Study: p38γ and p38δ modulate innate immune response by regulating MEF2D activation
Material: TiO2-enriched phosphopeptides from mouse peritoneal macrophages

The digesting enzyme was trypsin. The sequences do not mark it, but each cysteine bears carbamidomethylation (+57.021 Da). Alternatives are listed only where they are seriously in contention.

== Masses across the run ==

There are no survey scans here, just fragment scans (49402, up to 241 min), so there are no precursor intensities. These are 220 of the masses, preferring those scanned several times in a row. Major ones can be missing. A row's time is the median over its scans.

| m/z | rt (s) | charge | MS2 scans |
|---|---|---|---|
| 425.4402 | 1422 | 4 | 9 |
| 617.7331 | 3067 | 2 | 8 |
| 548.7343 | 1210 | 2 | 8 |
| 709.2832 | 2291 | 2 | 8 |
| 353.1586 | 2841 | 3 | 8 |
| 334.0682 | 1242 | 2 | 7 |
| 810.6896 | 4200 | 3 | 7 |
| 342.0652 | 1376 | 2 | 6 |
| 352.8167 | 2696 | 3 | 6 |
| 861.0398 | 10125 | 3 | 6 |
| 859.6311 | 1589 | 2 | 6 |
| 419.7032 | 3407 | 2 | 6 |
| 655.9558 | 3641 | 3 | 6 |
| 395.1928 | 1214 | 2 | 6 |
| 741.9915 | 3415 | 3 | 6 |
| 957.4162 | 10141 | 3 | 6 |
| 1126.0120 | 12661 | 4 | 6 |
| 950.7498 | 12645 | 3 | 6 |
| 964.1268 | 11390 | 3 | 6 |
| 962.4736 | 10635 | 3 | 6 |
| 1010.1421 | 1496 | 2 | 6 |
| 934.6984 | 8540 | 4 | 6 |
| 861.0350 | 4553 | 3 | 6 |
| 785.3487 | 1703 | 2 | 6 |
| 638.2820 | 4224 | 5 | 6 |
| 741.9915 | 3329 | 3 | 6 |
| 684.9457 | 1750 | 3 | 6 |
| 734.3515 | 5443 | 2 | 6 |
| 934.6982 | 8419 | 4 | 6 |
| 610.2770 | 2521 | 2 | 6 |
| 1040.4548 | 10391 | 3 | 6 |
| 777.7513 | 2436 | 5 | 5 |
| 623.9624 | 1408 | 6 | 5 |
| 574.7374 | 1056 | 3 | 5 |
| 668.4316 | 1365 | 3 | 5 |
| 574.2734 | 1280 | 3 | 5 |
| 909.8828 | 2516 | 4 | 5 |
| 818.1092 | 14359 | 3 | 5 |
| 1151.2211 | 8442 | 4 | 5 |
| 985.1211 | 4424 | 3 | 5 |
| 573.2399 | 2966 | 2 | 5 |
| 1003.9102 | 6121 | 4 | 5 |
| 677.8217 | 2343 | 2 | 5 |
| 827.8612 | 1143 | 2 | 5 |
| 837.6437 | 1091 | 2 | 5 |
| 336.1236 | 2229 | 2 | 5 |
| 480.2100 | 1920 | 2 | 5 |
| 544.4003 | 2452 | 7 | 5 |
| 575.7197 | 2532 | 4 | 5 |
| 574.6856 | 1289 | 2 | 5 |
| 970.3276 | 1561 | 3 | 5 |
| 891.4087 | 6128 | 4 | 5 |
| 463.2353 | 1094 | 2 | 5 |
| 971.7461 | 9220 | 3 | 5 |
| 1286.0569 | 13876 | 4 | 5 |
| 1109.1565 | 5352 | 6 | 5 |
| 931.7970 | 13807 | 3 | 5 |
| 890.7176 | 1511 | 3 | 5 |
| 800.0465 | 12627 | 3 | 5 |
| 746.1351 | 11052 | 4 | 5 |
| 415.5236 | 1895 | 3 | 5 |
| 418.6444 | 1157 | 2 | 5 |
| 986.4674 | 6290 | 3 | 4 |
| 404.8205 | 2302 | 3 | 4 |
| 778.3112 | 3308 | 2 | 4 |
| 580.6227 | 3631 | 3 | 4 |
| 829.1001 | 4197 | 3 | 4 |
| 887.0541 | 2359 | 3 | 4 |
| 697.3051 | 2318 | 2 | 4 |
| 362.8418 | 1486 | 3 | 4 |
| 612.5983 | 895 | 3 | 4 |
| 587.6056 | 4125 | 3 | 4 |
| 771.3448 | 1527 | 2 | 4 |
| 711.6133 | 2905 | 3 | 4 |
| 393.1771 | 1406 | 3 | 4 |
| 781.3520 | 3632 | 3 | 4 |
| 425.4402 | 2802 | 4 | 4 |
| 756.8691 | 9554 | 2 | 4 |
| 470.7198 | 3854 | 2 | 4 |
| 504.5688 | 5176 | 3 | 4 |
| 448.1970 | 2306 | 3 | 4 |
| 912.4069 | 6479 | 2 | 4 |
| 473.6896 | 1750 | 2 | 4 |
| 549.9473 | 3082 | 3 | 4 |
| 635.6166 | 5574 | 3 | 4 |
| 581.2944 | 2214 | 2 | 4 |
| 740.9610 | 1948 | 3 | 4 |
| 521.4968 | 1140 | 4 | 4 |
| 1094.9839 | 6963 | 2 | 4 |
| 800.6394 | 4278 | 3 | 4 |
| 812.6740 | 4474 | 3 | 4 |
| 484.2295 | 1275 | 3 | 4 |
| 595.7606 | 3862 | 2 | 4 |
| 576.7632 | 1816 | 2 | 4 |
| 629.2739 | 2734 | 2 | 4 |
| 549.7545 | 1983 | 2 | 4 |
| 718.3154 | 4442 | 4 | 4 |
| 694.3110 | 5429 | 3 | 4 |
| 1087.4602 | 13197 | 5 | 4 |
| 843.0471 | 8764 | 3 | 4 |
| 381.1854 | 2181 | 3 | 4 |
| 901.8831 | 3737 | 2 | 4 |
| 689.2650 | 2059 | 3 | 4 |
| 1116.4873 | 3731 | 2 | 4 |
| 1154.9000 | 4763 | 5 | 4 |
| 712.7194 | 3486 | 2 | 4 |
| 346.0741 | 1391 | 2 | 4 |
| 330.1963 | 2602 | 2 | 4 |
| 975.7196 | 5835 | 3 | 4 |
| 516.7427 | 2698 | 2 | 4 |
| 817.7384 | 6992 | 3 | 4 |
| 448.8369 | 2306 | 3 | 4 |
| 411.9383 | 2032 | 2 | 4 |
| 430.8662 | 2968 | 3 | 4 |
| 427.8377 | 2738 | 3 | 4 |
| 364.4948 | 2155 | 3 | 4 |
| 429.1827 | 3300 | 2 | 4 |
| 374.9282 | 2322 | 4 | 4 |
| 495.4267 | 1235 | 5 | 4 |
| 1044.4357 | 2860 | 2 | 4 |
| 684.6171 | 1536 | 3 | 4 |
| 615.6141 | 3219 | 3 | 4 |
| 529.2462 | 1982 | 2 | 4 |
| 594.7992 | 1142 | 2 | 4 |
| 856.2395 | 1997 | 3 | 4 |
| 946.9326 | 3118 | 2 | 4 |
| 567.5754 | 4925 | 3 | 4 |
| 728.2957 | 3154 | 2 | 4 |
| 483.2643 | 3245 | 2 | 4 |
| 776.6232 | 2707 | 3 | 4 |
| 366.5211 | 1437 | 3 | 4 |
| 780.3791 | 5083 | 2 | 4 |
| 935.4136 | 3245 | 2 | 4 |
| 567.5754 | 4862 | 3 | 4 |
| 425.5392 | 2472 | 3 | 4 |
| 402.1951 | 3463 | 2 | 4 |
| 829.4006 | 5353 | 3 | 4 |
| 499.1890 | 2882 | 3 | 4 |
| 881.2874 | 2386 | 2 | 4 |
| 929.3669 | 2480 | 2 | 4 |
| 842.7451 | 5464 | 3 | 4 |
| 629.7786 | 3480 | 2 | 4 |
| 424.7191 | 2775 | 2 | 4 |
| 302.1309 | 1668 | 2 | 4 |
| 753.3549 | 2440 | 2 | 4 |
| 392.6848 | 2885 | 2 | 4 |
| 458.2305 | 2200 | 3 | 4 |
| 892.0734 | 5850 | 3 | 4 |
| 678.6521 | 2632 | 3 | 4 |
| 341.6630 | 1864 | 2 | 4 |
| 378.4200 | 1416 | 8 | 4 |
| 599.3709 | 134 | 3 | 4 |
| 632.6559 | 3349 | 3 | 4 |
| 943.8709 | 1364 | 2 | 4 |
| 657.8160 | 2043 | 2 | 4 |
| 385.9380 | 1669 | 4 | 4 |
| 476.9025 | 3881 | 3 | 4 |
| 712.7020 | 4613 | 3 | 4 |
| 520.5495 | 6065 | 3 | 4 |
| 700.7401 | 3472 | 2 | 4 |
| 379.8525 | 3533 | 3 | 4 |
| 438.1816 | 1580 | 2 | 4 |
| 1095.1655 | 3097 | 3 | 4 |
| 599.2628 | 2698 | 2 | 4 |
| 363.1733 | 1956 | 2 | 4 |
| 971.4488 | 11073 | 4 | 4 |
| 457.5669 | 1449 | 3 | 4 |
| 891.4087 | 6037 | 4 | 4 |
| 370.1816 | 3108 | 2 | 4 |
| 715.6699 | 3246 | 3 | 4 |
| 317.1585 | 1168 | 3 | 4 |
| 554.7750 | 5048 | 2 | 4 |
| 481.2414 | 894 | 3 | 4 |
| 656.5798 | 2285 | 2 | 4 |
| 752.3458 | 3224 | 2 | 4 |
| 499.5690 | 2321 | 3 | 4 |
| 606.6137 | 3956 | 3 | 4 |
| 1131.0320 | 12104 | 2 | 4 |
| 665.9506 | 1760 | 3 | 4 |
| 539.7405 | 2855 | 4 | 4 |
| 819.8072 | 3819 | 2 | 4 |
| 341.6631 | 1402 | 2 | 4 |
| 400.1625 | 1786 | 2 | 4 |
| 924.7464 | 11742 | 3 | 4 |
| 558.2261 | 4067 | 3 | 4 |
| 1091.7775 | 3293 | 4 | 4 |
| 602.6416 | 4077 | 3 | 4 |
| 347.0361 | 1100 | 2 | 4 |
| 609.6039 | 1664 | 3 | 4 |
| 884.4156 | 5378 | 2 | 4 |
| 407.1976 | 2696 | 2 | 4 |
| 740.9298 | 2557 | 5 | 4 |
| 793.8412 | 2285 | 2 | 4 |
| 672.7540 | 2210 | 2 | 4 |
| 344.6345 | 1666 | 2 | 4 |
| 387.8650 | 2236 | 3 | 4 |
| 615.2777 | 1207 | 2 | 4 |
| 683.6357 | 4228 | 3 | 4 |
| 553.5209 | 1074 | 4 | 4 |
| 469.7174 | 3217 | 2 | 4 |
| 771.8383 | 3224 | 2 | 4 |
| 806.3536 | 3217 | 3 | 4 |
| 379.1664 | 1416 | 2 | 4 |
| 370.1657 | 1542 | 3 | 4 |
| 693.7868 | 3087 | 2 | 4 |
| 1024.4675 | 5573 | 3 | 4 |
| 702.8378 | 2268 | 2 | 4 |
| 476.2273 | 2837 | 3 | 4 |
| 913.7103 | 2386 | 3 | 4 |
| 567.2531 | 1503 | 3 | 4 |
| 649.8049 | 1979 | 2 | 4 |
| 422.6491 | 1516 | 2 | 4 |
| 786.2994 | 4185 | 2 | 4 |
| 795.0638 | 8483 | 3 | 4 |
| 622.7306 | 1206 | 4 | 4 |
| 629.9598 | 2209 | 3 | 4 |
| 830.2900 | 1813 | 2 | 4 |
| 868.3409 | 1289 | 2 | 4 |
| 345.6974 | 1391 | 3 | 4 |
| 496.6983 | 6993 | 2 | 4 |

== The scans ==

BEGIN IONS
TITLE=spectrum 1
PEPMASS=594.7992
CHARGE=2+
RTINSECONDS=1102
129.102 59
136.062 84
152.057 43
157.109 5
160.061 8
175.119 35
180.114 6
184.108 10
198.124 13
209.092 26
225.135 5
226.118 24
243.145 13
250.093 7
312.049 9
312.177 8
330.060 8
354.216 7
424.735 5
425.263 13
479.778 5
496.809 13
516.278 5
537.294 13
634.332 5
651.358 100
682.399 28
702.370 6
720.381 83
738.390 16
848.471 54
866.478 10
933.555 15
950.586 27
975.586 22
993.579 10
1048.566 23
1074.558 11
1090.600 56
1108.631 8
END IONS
Annotation: {"y(1)+ +R": 175.119, "y(2)+ +H": 312.177, "y(3)+ +I": 425.263, "y(5)+ +PE": 651.358, "y(8)+ +KKS(ph)": 1074.558, "b(2)+ +NK": 243.145, "y(1)-H2O+": 157.109, "y(5)-NH3+": 634.332, "y(6)-H3PO4+": 720.381, "y(7)-H3PO4+": 848.471, "y(7)-H3PO4++": 424.735, "b(2)-H2O+": 225.135, "b(2)-NH3+": 226.118, "b(3)-NH3+": 354.216}
Peptide call: NKKS(ph)PEIHR (99%)

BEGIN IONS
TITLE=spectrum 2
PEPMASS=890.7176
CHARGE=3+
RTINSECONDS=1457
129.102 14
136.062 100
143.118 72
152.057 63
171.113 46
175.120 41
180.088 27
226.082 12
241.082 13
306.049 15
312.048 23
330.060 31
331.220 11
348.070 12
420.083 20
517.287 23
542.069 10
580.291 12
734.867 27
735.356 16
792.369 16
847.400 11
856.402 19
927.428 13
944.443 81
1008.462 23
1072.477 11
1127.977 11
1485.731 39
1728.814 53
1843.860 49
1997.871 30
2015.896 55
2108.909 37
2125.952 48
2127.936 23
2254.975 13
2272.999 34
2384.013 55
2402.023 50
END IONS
Annotation: {"y(1)+ +R": 175.120, "y(2)+ +R": 331.220, "y(4)+ +GE": 517.287, "y(8)+": 847.400, "y(9)+ +P": 944.443, "y(11)++ +SK": 580.291, "y(14)++ +S(ph)EK": 792.369, "b(2)+ +AV": 171.113, "y(9)-NH3+": 927.428, "y(14)-H3PO4+": 1485.731, "y(16)-H3PO4+": 1728.814, "y(17)-H3PO4+": 1843.860, "y(19)-H3PO4+": 2015.896, "y(19)-H3PO4++": 1008.462, "y(20)-H3PO4++": 1072.477, "y(21)-H3PO4+": 2272.999, "y(22)-H3PO4+": 2402.023, "a(2)+": 143.118}
Peptide call: AVEEQGDDQDS(ph)EKSKPAGSDGERR (90%); alternatively AVEEQGDDQDSEKS(ph)KPAGSDGERR (10%)

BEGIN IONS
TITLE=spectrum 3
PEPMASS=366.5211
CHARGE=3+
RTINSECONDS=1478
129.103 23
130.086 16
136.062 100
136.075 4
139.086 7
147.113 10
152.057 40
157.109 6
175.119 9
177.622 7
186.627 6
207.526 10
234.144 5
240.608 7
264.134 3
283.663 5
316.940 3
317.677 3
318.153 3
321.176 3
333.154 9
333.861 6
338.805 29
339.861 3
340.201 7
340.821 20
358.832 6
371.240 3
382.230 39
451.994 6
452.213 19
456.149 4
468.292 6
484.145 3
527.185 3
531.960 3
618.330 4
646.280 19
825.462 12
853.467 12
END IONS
Annotation: {"y(1)+ +K": 147.113, "y(2)+ +S": 234.144, "y(3)+ +S": 321.176, "b(2)++ +RR": 157.109, "b(3)++ +S(ph)": 240.608, "y(1)-H2O+": 129.103, "y(1)-NH3+": 130.086, "b(3)-H3PO4+": 382.230, "b(5)-H2O+": 646.280, "b(5)-H3PO4++": 283.663, "b(6)-H3PO4++": 340.201, "b(8)-H3PO4+": 853.467, "a(3)+": 452.213, "precursor-H3PO4+++": 333.861}
Peptide call: RRS(ph)PSLSSK (99%)

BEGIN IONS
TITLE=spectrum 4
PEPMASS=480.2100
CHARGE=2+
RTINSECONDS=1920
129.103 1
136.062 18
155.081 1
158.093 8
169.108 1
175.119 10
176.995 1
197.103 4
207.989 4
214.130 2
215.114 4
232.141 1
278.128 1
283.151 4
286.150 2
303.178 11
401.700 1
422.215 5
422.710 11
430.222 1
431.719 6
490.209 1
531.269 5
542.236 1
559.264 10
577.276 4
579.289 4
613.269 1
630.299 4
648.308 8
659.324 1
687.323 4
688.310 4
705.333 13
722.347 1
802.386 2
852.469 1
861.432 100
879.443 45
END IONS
Annotation: {"y(1)+ +R": 175.119, "y(2)+ +G": 232.141, "y(3)+ +A": 303.178, "y(5)+ +FE": 579.289, "b(2)+ +RG": 214.130, "y(1)-NH3+": 158.093, "y(2)-NH3+": 215.114, "y(3)-NH3+": 286.150, "y(6)-H3PO4+": 648.308, "y(7)-H3PO4+": 705.333, "b(2)-NH3+": 197.103, "b(3)-H3PO4+": 283.151, "b(4)-H3PO4+": 430.222, "b(5)-H3PO4+": 559.264, "b(6)-H3PO4+": 630.299, "b(7)-H3PO4+": 687.323}
Peptide call: RGS(ph)FEAGR (99%)

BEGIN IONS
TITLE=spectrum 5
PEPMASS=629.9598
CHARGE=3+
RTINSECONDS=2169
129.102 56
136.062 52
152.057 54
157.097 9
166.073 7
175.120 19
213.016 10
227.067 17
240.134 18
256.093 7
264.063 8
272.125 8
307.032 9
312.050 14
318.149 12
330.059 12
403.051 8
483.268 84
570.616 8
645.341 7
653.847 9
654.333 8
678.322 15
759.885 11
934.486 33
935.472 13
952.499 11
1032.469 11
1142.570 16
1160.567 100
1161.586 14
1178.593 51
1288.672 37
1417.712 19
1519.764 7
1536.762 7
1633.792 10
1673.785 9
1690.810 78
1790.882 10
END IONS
Annotation: {"y(1)+ +R": 175.120, "y(4)+ +PPN": 483.268, "y(8)+": 952.499, "y(10)+ +PE": 1178.593, "y(11)++ +K": 653.847, "b(2)+ +VG": 157.097, "b(3)+ +D": 272.125, "y(8)-H2O+": 934.486, "y(8)-NH3+": 935.472, "y(11)-H2O+": 1288.672, "y(11)-NH3++": 645.341, "y(12)-H2O+": 1417.712, "y(13)-H3PO4++": 759.885, "y(14)-H3PO4+": 1633.792, "y(15)-H3PO4+": 1690.810, "a(2)+": 129.102}
Peptide call: VGDT(ph)EKPEPERSPPNR (99%)

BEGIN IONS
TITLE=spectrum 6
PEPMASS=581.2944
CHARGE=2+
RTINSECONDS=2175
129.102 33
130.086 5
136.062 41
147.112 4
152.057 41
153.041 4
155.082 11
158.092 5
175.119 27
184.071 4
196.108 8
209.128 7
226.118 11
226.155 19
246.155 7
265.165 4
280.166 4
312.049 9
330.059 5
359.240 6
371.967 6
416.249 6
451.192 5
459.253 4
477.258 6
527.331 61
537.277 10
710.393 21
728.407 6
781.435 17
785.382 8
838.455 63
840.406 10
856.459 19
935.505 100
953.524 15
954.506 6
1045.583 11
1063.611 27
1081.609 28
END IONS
Annotation: {"y(1)+ +R": 175.119, "y(2)+ +A": 246.155, "y(3)+ +L": 359.240, "y(5)+ +PA": 527.331, "b(2)+ +KP": 226.155, "y(1)-NH3+": 158.092, "y(8)-H3PO4+": 710.393, "y(9)-H3PO4+": 781.435, "y(10)-H3PO4+": 838.455, "y(11)-H3PO4+": 935.505, "b(2)-NH3+": 209.128, "b(3)-H2O+": 265.165, "b(6)-NH3++": 226.118, "b(7)-H3PO4+": 537.277, "int. PG": 155.082}
Peptide call: KPGAGGS(ph)PALAR (99%)

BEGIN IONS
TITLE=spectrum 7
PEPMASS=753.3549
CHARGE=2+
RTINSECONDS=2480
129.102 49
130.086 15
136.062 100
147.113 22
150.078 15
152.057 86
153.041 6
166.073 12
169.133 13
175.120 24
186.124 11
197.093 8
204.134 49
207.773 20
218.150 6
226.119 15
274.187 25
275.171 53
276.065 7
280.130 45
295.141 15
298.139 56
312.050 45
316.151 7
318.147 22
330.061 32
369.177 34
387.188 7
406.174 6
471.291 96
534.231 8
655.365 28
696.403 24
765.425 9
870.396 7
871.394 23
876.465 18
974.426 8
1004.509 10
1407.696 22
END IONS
Annotation: {"y(1)+ +K": 147.113, "y(2)+ +G": 204.134, "y(3)+ +A": 275.171, "y(5)+ +PV": 471.291, "y(7)+ +PQ": 696.403, "b(3)+ +(ac)-ATT": 316.151, "b(4)+ +A": 387.188, "y(1)-H2O+": 129.102, "y(1)-NH3+": 130.086, "y(2)-H2O+": 186.124, "y(8)-H3PO4+": 765.425, "y(9)-NH3+": 974.426, "b(2)-H2O+": 197.093, "b(3)-H2O+": 298.139, "b(4)-H2O+": 369.177}
Peptide call: (ac)-ATTAQQS(ph)PQPVAGK (99%)

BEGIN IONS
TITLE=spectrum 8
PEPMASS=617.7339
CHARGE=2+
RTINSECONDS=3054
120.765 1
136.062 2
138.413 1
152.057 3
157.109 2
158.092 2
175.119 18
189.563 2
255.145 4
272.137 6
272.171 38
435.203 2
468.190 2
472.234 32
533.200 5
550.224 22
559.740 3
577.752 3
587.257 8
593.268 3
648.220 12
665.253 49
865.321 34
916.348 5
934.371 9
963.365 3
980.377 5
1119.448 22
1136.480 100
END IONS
Annotation: {"y(1)+ +R": 175.119, "y(2)+ +P": 272.171, "b(2)+ +RD": 272.137, "b(3)+ +Y": 435.203, "b(4)+ +D": 550.224, "b(5)+ +D": 665.253, "y(1)-H2O+": 157.109, "y(1)-NH3+": 158.092, "y(2)-NH3+": 255.145, "y(4)-H3PO4+": 472.234, "y(5)-H3PO4+": 587.257, "y(8)-H3PO4+": 980.377, "b(4)-NH3+": 533.200, "b(5)-NH3+": 648.220, "b(7)-H3PO4+": 865.321}
Peptide call: RDYDDMS(ph)PR (99%)

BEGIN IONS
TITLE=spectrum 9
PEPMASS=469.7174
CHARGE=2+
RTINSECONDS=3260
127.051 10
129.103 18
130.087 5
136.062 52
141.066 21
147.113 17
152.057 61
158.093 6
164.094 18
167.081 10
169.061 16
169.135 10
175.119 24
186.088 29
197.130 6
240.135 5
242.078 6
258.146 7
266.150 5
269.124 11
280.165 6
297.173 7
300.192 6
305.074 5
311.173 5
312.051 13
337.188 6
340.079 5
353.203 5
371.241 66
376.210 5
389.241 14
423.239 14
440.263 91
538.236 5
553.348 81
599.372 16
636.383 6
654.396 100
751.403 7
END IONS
Annotation: {"y(1)+ +K": 147.113, "y(3)+ +IE": 389.241, "y(5)+ +PI": 599.372, "y(5)++": 300.192, "y(1)-H2O+": 129.103, "y(1)-NH3+": 130.087, "y(2)-H2O+": 258.146, "b(3)-H3PO4+": 242.078}
Peptide call: GDS(ph)PIIEK (90%)

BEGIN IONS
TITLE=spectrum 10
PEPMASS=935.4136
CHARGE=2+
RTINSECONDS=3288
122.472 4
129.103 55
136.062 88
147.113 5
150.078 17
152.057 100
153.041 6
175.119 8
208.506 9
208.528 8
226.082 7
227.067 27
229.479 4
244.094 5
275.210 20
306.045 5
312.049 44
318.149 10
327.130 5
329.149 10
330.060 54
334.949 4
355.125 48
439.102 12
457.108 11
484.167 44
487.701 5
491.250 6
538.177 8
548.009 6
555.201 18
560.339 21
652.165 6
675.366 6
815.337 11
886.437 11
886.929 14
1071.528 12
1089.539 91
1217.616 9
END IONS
Annotation: {"y(1)+ +K": 147.113, "y(2)+ +K": 275.210, "y(5)+ +LGD": 560.339, "y(6)+ +D": 675.366, "y(10)+": 1089.539, "y(11)+ +K": 1217.616, "y(1)-H2O+": 129.103, "y(10)-H2O+": 1071.528, "b(2)-H3PO4+": 227.067, "b(3)-H3PO4+": 355.125, "b(4)-H3PO4+": 484.167, "b(5)-H3PO4+": 555.201}
Peptide call: (ac)-S(ph)DQEAKPSTEDLGDKK (99%)

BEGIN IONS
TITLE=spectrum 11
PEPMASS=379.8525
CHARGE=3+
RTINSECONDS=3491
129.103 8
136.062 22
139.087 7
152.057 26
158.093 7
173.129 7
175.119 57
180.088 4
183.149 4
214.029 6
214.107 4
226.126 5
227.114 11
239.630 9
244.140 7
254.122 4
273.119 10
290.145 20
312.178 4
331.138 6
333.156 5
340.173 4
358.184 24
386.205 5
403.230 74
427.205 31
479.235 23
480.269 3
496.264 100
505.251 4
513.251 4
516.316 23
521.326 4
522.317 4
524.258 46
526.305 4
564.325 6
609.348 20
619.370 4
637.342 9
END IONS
Annotation: {"y(1)+ +R": 175.119, "y(2)+ +D": 290.145, "y(3)+ +L": 403.230, "y(4)+ +L": 516.316, "b(2)+ +SR": 244.140, "b(3)+ +N": 358.184, "y(1)-NH3+": 158.093, "y(2)-NH3+": 273.119, "y(3)-NH3+": 386.205, "b(2)-NH3+": 227.114, "b(3)-H2O+": 340.173, "b(4)-H3PO4+": 427.205, "b(4)-H3PO4++": 214.107, "b(5)-H3PO4+": 524.258, "b(6)-H3PO4+": 637.342}
Peptide call: SRNS(ph)PLLDR (99%)

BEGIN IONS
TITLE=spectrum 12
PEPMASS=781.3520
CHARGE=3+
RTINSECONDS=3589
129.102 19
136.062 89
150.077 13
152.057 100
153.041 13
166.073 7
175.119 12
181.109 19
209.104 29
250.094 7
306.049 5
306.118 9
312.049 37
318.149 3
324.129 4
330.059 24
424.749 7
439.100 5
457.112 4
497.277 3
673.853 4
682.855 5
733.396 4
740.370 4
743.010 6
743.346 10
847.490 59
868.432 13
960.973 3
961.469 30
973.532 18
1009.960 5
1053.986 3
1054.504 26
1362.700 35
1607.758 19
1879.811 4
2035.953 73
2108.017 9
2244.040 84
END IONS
Annotation: {"y(1)+ +R": 175.119, "y(4)+ +PQP": 497.277, "y(7)+ +PPR": 847.490, "y(17)++": 1009.960, "b(2)+ +HA": 209.104, "b(3)+ +D": 324.129, "y(9)-H3PO4+": 973.532, "y(12)-H3PO4+": 1362.700, "y(17)-H3PO4++": 960.973, "y(18)-H3PO4+": 2035.953, "b(3)-H2O+": 306.118, "a(2)+": 181.109}
Peptide call: HADGEKEDQFNGS(ph)PPRPQPR (90%)

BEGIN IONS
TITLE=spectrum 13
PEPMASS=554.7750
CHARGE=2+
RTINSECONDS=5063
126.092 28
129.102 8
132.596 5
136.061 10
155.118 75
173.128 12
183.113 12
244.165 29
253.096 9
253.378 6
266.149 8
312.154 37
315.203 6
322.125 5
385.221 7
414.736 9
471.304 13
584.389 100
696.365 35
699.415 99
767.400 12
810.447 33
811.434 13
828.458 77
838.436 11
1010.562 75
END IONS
Annotation: {"y(2)+ +PK": 244.165, "y(3)+ +A": 315.203, "y(4)+ +R": 471.304, "y(5)+ +L": 584.389, "y(6)+ +D": 699.415, "y(7)+ +E": 828.458, "y(7)++": 414.736, "y(1)-H2O+": 129.102, "y(7)-H2O+": 810.447, "y(7)-NH3+": 811.434, "b(2)-H3PO4+": 183.113, "b(3)-H3PO4+": 312.154, "b(6)-H3PO4+": 696.365, "b(7)-H3PO4+": 767.400, "a(2)+": 253.096, "int. DLR": 385.221}
Peptide call: S(ph)LEDLRAPK (99%)

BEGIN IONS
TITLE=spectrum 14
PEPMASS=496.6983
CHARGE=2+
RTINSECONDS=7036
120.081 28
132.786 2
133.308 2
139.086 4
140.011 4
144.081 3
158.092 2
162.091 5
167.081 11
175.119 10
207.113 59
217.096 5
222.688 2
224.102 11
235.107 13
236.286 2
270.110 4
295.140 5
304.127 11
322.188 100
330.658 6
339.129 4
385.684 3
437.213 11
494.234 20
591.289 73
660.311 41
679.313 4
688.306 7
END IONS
Annotation: {"y(1)+ +R": 175.119, "y(2)+ +F": 322.188, "y(3)+ +D": 437.213, "y(4)+ +G": 494.234, "y(5)+ +P": 591.289, "b(2)+ +SF": 235.107, "y(1)-NH3+": 158.092, "y(6)-H3PO4+": 660.311, "y(6)-H3PO4++": 330.658, "b(2)-H2O+": 217.096, "b(3)-H3PO4+": 304.127, "a(2)+": 207.113, "int. PGD": 270.110, "Imm-F": 120.081}
Peptide call: SFS(ph)PGDFR (99%)

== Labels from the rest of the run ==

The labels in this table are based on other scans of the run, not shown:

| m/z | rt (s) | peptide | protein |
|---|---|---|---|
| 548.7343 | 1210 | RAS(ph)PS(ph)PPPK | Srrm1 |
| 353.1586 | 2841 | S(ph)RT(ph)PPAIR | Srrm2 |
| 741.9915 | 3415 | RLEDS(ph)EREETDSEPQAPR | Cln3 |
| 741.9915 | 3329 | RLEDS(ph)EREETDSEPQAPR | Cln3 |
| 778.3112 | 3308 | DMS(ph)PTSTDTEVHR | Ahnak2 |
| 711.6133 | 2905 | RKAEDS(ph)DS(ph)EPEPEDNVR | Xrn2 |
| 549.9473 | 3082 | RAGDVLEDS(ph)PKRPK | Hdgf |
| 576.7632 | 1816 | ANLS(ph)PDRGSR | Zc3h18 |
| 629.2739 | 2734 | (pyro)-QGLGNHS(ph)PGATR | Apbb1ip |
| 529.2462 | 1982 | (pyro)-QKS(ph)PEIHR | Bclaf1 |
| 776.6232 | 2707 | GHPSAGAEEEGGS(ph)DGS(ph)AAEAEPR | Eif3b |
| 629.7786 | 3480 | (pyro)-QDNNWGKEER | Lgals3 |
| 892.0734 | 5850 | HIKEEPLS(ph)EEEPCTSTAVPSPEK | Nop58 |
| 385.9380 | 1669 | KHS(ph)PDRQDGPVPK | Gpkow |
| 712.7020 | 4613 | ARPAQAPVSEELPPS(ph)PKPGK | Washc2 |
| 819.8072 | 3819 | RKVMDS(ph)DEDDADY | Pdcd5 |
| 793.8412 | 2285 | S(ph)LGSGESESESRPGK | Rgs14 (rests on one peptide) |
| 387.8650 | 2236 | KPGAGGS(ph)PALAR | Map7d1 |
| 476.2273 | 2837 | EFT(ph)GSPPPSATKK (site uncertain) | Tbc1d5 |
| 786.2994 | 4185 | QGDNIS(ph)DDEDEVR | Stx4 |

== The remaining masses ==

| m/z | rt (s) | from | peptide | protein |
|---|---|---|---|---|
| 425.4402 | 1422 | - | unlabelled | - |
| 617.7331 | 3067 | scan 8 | RDYDDMS(ph)PR | Hnrnpk |
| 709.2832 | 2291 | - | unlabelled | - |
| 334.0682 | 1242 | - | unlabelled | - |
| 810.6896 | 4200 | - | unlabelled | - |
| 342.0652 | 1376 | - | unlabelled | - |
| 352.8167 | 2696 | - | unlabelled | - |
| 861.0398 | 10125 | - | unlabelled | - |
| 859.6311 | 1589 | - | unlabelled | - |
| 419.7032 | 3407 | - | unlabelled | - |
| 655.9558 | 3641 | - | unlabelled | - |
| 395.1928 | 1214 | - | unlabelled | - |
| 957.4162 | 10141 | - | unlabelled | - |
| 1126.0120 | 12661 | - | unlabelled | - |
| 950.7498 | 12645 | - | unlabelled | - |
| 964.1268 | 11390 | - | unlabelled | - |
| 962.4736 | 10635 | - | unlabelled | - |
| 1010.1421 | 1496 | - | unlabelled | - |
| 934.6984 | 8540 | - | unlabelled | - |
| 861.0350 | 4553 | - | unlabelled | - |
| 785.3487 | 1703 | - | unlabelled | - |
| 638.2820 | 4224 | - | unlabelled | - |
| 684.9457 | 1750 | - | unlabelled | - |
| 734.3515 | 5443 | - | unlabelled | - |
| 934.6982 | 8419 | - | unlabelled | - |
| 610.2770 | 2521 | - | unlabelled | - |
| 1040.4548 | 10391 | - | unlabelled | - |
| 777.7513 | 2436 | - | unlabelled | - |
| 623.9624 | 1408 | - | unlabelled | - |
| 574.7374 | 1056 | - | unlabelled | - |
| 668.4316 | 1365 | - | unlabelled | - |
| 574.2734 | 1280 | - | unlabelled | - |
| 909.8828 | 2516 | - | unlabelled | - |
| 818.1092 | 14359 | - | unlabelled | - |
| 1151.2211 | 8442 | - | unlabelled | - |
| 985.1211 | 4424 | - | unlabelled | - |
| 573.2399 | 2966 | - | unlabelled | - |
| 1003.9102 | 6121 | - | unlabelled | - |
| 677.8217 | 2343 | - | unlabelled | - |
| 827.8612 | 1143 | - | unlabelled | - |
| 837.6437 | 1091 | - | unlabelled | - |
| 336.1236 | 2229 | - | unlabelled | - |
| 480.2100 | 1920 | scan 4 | RGS(ph)FEAGR | Arln |
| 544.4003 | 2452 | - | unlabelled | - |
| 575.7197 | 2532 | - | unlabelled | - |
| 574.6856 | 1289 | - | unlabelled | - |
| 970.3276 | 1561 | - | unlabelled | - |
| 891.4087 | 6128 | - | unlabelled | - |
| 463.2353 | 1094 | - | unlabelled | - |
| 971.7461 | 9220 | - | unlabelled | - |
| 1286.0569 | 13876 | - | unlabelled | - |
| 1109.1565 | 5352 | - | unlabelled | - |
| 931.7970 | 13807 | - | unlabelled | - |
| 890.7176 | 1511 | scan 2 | AVEEQGDDQDS(ph)EKSKPAGSDGERR (site uncertain) | Hnrnpul2 |
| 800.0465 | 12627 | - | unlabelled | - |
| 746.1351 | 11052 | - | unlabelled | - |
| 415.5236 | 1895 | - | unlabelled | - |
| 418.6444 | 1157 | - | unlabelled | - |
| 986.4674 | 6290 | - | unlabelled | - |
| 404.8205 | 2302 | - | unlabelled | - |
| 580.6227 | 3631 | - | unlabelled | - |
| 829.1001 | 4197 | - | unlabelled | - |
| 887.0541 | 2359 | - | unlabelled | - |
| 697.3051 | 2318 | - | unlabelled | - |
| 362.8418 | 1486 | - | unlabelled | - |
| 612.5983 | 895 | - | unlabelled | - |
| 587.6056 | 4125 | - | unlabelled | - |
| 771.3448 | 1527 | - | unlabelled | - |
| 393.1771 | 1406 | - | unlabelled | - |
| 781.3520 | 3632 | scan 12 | HADGEKEDQFNGS(ph)PPRPQPR | Virma |
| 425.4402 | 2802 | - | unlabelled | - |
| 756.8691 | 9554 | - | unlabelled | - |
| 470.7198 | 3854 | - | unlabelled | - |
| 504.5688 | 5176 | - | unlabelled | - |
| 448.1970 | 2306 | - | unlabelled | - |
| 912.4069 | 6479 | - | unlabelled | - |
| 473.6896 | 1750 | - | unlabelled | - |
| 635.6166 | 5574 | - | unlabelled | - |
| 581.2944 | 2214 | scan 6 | KPGAGGS(ph)PALAR | Map7d1 |
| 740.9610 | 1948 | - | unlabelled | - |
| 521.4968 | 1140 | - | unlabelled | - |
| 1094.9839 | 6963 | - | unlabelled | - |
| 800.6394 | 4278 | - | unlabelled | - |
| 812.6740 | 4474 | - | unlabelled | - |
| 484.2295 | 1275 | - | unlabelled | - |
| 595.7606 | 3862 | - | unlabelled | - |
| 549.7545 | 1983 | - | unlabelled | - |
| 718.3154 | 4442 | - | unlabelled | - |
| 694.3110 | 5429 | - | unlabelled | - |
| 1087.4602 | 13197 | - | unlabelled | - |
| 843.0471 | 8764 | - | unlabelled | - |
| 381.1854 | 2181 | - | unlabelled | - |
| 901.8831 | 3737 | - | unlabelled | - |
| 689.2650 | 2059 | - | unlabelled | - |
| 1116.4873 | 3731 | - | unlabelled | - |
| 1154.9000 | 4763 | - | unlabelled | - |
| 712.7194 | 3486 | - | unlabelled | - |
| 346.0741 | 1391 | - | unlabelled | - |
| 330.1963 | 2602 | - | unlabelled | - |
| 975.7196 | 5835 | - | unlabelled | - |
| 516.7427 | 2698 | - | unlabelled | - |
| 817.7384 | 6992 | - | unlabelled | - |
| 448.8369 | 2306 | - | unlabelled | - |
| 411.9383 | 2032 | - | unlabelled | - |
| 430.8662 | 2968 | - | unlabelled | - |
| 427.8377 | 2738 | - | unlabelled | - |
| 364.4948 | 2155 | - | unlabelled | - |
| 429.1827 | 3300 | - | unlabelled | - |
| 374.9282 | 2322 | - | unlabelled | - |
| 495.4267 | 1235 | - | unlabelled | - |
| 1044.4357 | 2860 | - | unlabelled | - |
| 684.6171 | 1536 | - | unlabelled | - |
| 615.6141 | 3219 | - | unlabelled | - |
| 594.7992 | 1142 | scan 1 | NKKS(ph)PEIHR | Thrap3 |
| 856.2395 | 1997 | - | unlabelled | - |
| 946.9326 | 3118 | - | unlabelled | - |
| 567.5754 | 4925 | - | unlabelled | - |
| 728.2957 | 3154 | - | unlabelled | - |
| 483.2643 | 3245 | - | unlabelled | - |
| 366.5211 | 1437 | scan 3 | RRS(ph)PSLSSK | Srrm1 |
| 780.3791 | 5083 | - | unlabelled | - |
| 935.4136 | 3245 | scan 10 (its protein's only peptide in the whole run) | (ac)-S(ph)DQEAKPSTEDLGDKK | Sumo1 (rests on one peptide) |
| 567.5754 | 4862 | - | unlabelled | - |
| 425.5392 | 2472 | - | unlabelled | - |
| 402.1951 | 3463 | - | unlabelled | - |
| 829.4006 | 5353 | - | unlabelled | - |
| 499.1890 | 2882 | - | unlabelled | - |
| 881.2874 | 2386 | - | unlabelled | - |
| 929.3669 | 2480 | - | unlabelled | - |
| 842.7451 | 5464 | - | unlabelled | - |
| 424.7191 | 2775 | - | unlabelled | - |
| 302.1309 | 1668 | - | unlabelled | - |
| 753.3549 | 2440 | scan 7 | (ac)-ATTAQQS(ph)PQPVAGK | Thumpd1 |
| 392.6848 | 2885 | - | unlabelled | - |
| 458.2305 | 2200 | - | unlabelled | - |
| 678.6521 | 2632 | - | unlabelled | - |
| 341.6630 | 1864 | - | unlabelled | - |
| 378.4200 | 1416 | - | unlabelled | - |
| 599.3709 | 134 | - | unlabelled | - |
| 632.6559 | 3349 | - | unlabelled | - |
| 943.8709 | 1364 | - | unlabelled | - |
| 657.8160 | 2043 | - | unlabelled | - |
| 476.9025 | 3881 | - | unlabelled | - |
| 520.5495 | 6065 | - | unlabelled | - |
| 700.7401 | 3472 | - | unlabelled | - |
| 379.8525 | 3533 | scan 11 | SRNS(ph)PLLDR | Mark2 |
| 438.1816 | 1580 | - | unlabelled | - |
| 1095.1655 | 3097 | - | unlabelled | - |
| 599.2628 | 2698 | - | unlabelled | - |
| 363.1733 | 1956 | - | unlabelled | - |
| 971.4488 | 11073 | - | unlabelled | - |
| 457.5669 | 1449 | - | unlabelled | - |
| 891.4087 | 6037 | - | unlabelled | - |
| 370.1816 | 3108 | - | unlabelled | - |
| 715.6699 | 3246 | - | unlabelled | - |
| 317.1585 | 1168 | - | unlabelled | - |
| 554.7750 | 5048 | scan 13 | S(ph)LEDLRAPK | Dennd1a |
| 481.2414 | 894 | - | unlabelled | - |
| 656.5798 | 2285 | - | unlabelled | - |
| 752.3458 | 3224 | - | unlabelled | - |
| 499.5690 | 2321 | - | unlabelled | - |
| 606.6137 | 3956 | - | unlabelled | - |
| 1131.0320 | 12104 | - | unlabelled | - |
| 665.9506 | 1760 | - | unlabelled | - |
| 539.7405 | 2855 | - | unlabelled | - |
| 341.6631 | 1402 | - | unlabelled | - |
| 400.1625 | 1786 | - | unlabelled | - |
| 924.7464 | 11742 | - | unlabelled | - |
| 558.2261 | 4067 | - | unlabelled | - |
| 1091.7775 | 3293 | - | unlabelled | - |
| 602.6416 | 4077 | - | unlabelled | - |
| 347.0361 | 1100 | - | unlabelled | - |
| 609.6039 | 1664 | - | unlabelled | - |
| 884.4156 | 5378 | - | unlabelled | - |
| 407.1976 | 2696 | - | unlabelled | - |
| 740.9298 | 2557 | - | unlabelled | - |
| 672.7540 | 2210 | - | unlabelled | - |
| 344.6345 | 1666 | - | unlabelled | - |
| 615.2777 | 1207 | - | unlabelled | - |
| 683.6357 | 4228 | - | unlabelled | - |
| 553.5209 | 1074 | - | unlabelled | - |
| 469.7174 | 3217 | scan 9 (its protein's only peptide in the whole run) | GDS(ph)PIIEK | Phf11 (rests on one peptide) |
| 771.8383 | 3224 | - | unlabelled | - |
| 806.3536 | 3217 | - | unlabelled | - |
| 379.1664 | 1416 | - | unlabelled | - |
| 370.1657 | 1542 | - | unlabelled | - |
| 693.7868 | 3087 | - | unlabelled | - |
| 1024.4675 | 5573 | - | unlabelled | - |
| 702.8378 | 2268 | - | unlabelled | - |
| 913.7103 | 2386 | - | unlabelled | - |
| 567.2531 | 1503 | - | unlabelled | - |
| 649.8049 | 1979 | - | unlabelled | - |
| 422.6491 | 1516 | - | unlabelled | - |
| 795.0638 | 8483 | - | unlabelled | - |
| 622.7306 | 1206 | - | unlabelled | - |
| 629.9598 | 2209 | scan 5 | VGDT(ph)EKPEPERSPPNR | Splicing factor C9orf78 homolog (Q3TQI7) |
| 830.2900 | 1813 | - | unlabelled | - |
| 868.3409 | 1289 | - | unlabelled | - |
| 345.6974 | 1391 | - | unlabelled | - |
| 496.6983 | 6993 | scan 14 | SFS(ph)PGDFR | Aftph |

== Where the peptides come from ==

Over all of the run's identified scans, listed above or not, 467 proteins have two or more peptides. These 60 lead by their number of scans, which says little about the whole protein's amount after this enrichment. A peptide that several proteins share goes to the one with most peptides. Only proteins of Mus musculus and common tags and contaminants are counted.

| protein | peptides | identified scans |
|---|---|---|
| Serine/arginine repetitive matrix protein 1 (Srrm1, Q52KI8) | 50 | 281 |
| Serine/arginine repetitive matrix protein 2 (Srrm2, Q8BTI8) | 51 | 169 |
| AHNAK nucleoprotein (Ahnak, E9Q616) | 26 | 96 |
| Myosin-9 (Myh9, Q8VDD5) | 11 | 75 |
| Cofilin-1 (Cfl1, P18760) | 6 | 63 |
| Ena/VASP-like protein (Evl, P70429) | 10 | 59 |
| Bcl-2-associated transcription factor 1 (Bclaf1, Q8K019) | 15 | 53 |
| Alpha-2-HS-glycoprotein (AHSG, P12763, Bos taurus), a common contaminant | 8 | 52 |
| AHNAK nucleoprotein 2 (Ahnak2, A0A7N9VR94) | 8 | 52 |
| Nuclear ubiquitous casein and cyclin-dependent kinase substrate 1 (Nucks1, Q80XU3) | 8 | 51 |
| Actin, cytoplasmic 2 (Actg1, P63260) | 16 | 46 |
| Rho GTPase-activating protein 25 (Arhgap25, Q8BYW1) | 8 | 42 |
| Swi5-dependent recombination DNA repair protein 1 homolog (Sfr1, Q8BP27) | 4 | 40 |
| Eukaryotic translation initiation factor 4B (Eif4b, Q8BGD9) | 6 | 35 |
| Eukaryotic translation initiation factor 5B (Eif5b, Q05D44) | 8 | 34 |
| La-related protein 1 (Larp1, Q6ZQ58) | 6 | 34 |
| Apoptotic chromatin condensation inducer in the nucleus (Acin1, Q9JIX8) | 7 | 31 |
| Amyloid beta A4 precursor protein-binding family B member 1-interacting protein (Apbb1ip, Q8R5A3) | 6 | 31 |
| Eukaryotic translation initiation factor 3 subunit B (Eif3b, Q8JZQ9) | 2 | 31 |
| Y-box-binding protein 1 (Ybx1, P62960) | 5 | 30 |
| Phosphatidylinositol 4-kinase type 2-alpha (Pi4k2a, Q2TBE6) | 3 | 28 |
| La-related protein 4B (Larp4b, Q6A0A2) | 7 | 26 |
| RNA-binding protein 14 (Rbm14, Q8C2Q3) | 4 | 26 |
| Heat shock protein HSP 90-beta (Hsp90ab1, P11499) | 7 | 25 |
| Transformer-2 protein homolog beta (Tra2b, P62996) | 5 | 25 |
| Battenin (Cln3, Q61124) | 2 | 24 |
| Microtubule-associated protein 4 (Map4, P27546) | 10 | 23 |
| Interferon regulatory factor 2-binding protein 2 (Irf2bp2, E9Q1P8) | 7 | 23 |
| Rho GTPase-activating protein 45 (Arhgap45, Q3TBD2) | 7 | 23 |
| Plastin-2 (Lcp1, Q61233) | 5 | 23 |
| Hepatoma-derived growth factor (Hdgf, P51859) | 4 | 23 |
| Syntaxin-7 (Stx7, O70439) | 2 | 23 |
| Endoplasmic reticulum chaperone BiP (Hspa5, P20029) | 2 | 23 |
| Delta(14)-sterol reductase LBR (Lbr, Q3U9G9) | 8 | 22 |
| 5'-3' exoribonuclease 2 (Xrn2, Q9DBR1) | 2 | 22 |
| Serine protease 1 (PRSS1, P00760, Bos taurus), a common contaminant | 7 | 21 |
| Unconventional myosin-IXb (Myo9b, Q9QY06) | 10 | 20 |
| Na(+)/H(+) exchange regulatory cofactor NHE-RF1 (Nherf1, P70441) | 3 | 20 |
| Heterogeneous nuclear ribonucleoprotein A1 (Hnrnpa1, P49312) | 3 | 20 |
| Thyroid hormone receptor-associated protein 3 (Thrap3, Q569Z6) | 9 | 19 |
| Eukaryotic translation initiation factor 4 gamma 1 (Eif4g1, Q6NZJ6) | 5 | 19 |
| Myristoylated alanine-rich C-kinase substrate (Marcks, P26645) | 3 | 18 |
| Calnexin (Canx, P35564) | 3 | 18 |
| Transcription elongation factor A protein 1 (Tcea1, P10711) | 2 | 18 |
| Albumin (ALB, P02769, Bos taurus), a common contaminant | 10 | 17 |
| Zinc finger CCCH domain-containing protein 13 (Zc3h13, E9Q784) | 7 | 17 |
| Bridging integrator 2 (Bin2, D3Z6Q9) | 7 | 17 |
| Calpastatin (Cast, P51125) | 6 | 17 |
| TBC1 domain family member 5 (Tbc1d5, Q80XQ2) | 5 | 17 |
| B-cell linker protein (Blnk, Q9QUN3) | 4 | 17 |
| NSFL1 cofactor p47 (Nsfl1c, Q9CZ44) | 3 | 17 |
| cAMP-dependent protein kinase type I-alpha regulatory subunit (Prkar1a, Q9DBC7) | 2 | 17 |
| BUD13 homolog (Bud13, Q8R149) | 6 | 16 |
| Chromobox protein homolog 3 (Cbx3, P23198) | 5 | 16 |
| Heat shock cognate 71 kDa protein (Hspa8, P63017) | 5 | 16 |
| Choline-phosphate cytidylyltransferase A (Pcyt1a, P49586) | 5 | 16 |
| Cyclin-K (Ccnk, O88874) | 4 | 16 |
| Heterogeneous nuclear ribonucleoprotein K (Hnrnpk, P61979) | 3 | 16 |
| Transcriptional regulator protein Pur-beta (Purb, O35295) | 3 | 16 |
| Splicing factor 45 (Rbm17, Q8JZX4) | 3 | 16 |